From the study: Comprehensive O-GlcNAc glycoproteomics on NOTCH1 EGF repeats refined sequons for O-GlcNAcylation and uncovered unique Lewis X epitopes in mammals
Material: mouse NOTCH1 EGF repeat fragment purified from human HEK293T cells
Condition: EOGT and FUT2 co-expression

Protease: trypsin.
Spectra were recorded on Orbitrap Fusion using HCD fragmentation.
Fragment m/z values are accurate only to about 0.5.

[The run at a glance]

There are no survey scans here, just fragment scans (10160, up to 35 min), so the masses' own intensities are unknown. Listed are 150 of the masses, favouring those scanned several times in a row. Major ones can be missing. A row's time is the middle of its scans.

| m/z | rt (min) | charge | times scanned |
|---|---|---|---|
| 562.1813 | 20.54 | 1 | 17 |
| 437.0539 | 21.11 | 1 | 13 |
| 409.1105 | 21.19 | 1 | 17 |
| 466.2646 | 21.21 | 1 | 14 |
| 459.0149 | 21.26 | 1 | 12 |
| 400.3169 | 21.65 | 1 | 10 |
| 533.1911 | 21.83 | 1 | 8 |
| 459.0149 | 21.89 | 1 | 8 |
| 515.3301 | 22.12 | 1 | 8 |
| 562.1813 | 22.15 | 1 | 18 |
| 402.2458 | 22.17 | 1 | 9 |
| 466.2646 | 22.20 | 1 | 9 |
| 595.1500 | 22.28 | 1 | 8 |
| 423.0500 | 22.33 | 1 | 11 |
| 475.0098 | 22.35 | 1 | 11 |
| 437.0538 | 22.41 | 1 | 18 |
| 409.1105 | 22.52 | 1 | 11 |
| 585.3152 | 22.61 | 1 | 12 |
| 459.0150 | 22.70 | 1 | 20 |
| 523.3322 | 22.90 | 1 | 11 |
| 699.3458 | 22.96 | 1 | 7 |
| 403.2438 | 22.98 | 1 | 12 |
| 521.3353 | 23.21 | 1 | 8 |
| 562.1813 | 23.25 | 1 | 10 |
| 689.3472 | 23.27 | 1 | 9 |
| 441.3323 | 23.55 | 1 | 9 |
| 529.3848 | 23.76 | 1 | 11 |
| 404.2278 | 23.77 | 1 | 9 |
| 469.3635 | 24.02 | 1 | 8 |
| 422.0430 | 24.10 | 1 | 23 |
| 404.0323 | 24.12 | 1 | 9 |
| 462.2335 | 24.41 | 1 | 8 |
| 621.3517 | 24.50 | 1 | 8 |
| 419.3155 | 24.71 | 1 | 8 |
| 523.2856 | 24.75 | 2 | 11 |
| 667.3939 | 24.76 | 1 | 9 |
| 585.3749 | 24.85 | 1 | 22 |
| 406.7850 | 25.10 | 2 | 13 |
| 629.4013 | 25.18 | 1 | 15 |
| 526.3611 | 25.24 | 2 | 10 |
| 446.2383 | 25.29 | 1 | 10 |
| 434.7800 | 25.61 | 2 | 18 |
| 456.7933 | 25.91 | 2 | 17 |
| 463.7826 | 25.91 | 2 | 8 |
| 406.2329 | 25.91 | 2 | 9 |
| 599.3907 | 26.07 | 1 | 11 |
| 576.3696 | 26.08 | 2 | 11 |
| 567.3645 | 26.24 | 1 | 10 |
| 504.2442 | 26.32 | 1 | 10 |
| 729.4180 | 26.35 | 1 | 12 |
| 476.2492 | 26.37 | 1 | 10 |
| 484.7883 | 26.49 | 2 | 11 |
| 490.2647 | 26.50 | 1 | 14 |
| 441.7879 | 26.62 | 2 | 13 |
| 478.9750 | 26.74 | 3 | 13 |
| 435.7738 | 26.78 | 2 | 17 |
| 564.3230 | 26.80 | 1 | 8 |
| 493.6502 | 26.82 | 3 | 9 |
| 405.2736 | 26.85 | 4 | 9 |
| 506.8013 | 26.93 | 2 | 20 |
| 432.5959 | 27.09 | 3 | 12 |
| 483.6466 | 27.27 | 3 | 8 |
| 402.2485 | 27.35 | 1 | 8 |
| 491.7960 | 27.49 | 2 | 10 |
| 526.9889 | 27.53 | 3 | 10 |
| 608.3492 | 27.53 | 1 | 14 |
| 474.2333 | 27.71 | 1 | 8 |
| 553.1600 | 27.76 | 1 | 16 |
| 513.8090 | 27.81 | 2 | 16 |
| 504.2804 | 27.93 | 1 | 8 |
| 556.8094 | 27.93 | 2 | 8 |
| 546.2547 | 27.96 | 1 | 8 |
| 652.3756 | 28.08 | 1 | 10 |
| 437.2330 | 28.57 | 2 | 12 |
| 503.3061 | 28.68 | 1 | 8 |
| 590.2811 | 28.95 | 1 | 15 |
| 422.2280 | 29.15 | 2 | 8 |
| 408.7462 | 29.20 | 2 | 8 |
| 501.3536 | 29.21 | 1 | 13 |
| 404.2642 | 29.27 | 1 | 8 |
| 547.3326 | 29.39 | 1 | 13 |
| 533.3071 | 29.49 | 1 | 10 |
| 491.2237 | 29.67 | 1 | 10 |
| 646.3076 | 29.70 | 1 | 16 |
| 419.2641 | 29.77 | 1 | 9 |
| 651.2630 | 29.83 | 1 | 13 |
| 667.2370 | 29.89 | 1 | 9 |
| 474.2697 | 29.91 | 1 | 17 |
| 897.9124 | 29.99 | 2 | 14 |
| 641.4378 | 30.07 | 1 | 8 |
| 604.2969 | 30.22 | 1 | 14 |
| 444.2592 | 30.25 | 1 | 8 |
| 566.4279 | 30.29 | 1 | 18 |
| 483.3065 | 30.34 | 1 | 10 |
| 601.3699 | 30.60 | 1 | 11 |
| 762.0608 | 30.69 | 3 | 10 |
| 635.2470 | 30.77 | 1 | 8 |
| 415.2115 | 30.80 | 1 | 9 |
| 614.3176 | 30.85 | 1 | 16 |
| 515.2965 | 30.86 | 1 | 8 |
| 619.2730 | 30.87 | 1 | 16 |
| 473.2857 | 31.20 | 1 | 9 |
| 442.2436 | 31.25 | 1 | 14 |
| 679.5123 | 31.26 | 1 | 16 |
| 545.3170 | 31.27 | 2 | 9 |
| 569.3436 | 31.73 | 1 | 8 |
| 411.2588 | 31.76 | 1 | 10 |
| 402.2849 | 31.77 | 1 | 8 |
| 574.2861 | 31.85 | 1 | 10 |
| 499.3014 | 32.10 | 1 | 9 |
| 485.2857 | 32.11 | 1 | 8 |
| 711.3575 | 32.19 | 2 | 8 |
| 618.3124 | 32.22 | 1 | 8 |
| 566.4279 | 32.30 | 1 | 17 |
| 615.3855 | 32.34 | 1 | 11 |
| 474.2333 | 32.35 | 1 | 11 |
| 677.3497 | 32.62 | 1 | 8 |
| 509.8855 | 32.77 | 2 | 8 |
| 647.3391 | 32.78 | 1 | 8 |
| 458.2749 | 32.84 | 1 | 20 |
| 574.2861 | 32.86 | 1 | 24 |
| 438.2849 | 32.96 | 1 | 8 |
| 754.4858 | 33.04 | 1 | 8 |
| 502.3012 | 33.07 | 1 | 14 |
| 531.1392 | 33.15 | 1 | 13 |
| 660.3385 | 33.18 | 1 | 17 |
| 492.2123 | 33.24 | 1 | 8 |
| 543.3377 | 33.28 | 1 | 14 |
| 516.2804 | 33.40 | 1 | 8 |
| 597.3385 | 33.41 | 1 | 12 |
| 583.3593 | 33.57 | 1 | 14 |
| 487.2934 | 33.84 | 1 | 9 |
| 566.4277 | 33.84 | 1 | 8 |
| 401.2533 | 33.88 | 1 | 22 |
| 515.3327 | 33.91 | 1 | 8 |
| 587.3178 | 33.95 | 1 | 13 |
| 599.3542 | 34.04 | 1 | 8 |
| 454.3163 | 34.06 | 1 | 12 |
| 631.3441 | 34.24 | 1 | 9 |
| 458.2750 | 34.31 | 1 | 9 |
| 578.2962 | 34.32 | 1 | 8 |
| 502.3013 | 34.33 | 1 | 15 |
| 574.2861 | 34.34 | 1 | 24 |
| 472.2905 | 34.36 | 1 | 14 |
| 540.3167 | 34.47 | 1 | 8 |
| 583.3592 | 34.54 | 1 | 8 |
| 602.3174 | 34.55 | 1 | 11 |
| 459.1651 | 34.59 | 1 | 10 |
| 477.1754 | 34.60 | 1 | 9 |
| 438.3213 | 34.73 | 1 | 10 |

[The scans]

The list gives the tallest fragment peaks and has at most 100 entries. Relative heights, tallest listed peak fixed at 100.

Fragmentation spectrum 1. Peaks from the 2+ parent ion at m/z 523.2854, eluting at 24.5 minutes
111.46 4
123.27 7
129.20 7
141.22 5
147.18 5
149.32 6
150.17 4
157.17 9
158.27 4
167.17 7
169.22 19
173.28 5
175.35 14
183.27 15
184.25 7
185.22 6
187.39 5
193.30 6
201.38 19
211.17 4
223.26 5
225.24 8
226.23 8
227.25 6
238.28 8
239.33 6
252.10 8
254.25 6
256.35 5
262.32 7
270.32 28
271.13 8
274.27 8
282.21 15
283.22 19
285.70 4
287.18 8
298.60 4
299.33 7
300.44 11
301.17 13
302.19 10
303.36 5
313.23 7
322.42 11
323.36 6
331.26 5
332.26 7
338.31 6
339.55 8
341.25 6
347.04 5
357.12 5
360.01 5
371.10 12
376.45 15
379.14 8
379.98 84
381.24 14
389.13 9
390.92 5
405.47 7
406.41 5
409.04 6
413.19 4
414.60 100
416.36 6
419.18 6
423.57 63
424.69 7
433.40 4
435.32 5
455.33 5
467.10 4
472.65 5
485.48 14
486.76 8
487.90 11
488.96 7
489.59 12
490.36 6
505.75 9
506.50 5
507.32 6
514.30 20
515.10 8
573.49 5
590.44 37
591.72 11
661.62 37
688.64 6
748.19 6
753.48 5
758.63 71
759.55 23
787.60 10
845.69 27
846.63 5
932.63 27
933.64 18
Ranked matches:
1. LSSPATLNSR	very strong
Fragment assignments: a2 (173.28) | y1 (175.35) | b2-H2O (183.27) | b2 (201.38) | y2 (262.32) | b3-H2O (270.32) | y7-H2O²⁺ (371.10) | y3 (376.45) | y7²⁺ (379.98) | y8-H2O²⁺ (414.60) | y8²⁺ (423.57) | y4 (489.59) | precursor-H2O²⁺ (514.30) | y5-NH3 (573.49) | y5 (590.44) | y6 (661.62) | y7 (758.63) | y7+i (759.55) | y8 (845.69) | y8+i (846.63) | y9 (932.63) | y9+i (933.64)

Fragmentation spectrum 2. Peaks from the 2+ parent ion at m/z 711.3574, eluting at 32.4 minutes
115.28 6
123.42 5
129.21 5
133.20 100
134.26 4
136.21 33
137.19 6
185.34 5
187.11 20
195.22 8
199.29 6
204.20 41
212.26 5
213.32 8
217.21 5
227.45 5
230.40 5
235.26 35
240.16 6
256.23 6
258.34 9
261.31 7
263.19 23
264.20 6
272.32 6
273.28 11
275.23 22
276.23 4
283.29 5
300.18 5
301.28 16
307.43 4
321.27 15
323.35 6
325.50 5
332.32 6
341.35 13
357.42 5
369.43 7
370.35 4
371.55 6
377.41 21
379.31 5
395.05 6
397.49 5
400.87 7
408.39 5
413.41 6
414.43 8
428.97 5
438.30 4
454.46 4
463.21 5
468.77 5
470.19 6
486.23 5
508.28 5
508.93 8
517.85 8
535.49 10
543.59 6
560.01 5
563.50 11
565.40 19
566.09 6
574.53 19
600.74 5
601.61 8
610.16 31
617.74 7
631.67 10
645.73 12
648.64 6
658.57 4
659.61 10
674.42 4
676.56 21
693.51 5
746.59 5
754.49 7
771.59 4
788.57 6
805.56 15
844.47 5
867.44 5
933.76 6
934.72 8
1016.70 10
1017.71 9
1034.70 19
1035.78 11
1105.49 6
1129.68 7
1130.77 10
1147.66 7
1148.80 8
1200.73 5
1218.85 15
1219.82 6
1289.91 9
Ranked matches:
1. YVNWIQ(+0.98)QTIAAN	strong
2. YVNWIQQ(+0.98)TIAAN	very weak
Fragment assignments for the leading candidate: y1-H2O (115.28) | y1 (133.20) | y2-NH3 (187.11) | y2 (204.20) | a2 (235.26) | y3-NH3 (258.34) | b2 (263.19) | y3 (275.23) | b3 (377.41) | a4 (535.49) | b4 (563.50) | a5 (648.64) | b5-H2O (658.57) | b5-NH3 (659.61) | b5 (676.56) | y7 (746.59) | b6-NH3 (788.57) | b6 (805.56) | b7 (933.76) | b8-H2O (1016.70) | b8 (1034.70) | b8+i (1035.78) | b9-H2O (1129.68) | b9-NH3 (1130.77) | b9 (1147.66) | b10-H2O (1200.73) | b10 (1218.85) | b10+i (1219.82) | b11 (1289.91)

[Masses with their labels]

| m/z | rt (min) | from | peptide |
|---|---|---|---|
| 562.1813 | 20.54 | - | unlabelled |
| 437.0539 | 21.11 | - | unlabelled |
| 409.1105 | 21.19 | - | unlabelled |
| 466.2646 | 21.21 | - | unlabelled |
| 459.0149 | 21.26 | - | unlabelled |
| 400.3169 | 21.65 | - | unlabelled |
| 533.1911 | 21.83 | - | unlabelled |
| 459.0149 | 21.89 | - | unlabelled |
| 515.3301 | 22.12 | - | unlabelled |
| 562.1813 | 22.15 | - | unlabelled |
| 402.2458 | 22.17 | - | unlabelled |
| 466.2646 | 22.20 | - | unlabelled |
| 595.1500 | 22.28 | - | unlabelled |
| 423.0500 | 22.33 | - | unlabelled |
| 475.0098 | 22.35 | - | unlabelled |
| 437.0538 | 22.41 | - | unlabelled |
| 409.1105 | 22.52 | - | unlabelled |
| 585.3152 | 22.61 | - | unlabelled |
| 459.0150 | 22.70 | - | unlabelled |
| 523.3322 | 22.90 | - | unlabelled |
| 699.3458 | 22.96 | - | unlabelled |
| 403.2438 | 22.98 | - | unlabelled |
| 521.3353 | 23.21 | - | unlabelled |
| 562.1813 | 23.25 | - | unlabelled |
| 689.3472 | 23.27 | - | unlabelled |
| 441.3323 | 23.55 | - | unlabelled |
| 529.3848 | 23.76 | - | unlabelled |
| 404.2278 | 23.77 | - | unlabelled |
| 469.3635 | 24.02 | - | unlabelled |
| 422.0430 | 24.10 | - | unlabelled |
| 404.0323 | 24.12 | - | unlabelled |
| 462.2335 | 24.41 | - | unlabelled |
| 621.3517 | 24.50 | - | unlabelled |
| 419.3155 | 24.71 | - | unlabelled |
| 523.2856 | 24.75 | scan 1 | LSSPATLNSR |
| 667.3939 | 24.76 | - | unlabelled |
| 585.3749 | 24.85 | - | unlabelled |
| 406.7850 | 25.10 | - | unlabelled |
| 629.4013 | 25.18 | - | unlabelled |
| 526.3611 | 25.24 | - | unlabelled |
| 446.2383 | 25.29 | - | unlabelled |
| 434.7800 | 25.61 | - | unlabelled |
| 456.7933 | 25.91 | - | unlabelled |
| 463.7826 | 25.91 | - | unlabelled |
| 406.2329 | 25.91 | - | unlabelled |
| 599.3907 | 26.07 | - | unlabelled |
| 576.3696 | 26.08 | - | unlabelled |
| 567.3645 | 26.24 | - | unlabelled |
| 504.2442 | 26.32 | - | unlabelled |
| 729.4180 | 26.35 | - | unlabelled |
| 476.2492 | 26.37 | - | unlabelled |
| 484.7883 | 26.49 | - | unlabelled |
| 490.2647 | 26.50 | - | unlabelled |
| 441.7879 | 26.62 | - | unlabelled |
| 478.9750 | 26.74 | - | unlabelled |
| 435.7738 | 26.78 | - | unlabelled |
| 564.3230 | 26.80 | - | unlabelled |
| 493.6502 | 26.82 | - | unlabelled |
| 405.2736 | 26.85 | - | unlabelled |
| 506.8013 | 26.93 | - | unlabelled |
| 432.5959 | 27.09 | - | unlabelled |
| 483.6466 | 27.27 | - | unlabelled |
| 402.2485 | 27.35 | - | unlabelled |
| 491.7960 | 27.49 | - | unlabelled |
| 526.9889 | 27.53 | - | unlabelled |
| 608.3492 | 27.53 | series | probably an ethoxylated polymer, in a series 44.026 Da apart in neutral mass |
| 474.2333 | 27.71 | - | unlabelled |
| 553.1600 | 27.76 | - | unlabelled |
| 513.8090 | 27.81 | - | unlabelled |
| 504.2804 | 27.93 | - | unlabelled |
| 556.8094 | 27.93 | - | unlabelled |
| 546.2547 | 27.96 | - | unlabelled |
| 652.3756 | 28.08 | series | probably an ethoxylated polymer, in a series 44.026 Da apart in neutral mass |
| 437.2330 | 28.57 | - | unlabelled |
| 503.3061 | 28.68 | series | probably an ethoxylated polymer, in a series 44.026 Da apart in neutral mass |
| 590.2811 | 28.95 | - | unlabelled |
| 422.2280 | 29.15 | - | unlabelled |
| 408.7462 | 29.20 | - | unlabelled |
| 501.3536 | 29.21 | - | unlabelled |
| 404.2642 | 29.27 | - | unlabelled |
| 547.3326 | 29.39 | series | probably an ethoxylated polymer, in a series 44.026 Da apart in neutral mass |
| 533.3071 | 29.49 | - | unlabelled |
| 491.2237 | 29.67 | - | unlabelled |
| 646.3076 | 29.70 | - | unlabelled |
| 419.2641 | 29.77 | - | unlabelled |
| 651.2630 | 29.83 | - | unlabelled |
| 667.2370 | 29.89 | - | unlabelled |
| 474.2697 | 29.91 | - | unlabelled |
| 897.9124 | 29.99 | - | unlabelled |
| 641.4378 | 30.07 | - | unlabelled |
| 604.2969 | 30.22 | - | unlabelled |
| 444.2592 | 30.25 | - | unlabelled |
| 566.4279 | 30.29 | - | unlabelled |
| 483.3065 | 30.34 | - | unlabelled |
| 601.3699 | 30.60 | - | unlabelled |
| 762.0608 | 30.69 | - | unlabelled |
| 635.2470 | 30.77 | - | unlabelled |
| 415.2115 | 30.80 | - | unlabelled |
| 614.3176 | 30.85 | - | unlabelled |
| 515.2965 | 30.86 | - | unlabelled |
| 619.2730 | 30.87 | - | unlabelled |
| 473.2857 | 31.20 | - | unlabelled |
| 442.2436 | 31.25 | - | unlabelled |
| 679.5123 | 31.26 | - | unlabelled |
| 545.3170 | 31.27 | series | probably an ethoxylated polymer, in a series 44.026 Da apart in neutral mass |
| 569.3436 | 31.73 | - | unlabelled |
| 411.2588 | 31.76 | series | probably an ethoxylated polymer, in a series 44.026 Da apart in neutral mass |
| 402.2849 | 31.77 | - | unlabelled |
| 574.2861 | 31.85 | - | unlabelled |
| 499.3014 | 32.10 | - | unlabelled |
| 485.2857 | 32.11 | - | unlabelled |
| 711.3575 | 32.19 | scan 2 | YVNWIQ(+0.98)QTIAAN (site uncertain) |
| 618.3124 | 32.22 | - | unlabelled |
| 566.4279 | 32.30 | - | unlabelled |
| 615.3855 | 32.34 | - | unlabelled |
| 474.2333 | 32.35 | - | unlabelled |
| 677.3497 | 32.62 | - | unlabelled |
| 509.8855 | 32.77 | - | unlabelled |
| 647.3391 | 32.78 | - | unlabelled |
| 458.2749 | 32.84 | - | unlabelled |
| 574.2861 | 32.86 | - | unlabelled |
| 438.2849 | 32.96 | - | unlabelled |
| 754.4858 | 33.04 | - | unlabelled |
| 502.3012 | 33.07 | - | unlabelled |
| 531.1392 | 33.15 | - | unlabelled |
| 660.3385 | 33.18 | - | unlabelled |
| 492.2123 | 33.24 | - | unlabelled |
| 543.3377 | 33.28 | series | probably an ethoxylated polymer, in a series 44.026 Da apart in neutral mass |
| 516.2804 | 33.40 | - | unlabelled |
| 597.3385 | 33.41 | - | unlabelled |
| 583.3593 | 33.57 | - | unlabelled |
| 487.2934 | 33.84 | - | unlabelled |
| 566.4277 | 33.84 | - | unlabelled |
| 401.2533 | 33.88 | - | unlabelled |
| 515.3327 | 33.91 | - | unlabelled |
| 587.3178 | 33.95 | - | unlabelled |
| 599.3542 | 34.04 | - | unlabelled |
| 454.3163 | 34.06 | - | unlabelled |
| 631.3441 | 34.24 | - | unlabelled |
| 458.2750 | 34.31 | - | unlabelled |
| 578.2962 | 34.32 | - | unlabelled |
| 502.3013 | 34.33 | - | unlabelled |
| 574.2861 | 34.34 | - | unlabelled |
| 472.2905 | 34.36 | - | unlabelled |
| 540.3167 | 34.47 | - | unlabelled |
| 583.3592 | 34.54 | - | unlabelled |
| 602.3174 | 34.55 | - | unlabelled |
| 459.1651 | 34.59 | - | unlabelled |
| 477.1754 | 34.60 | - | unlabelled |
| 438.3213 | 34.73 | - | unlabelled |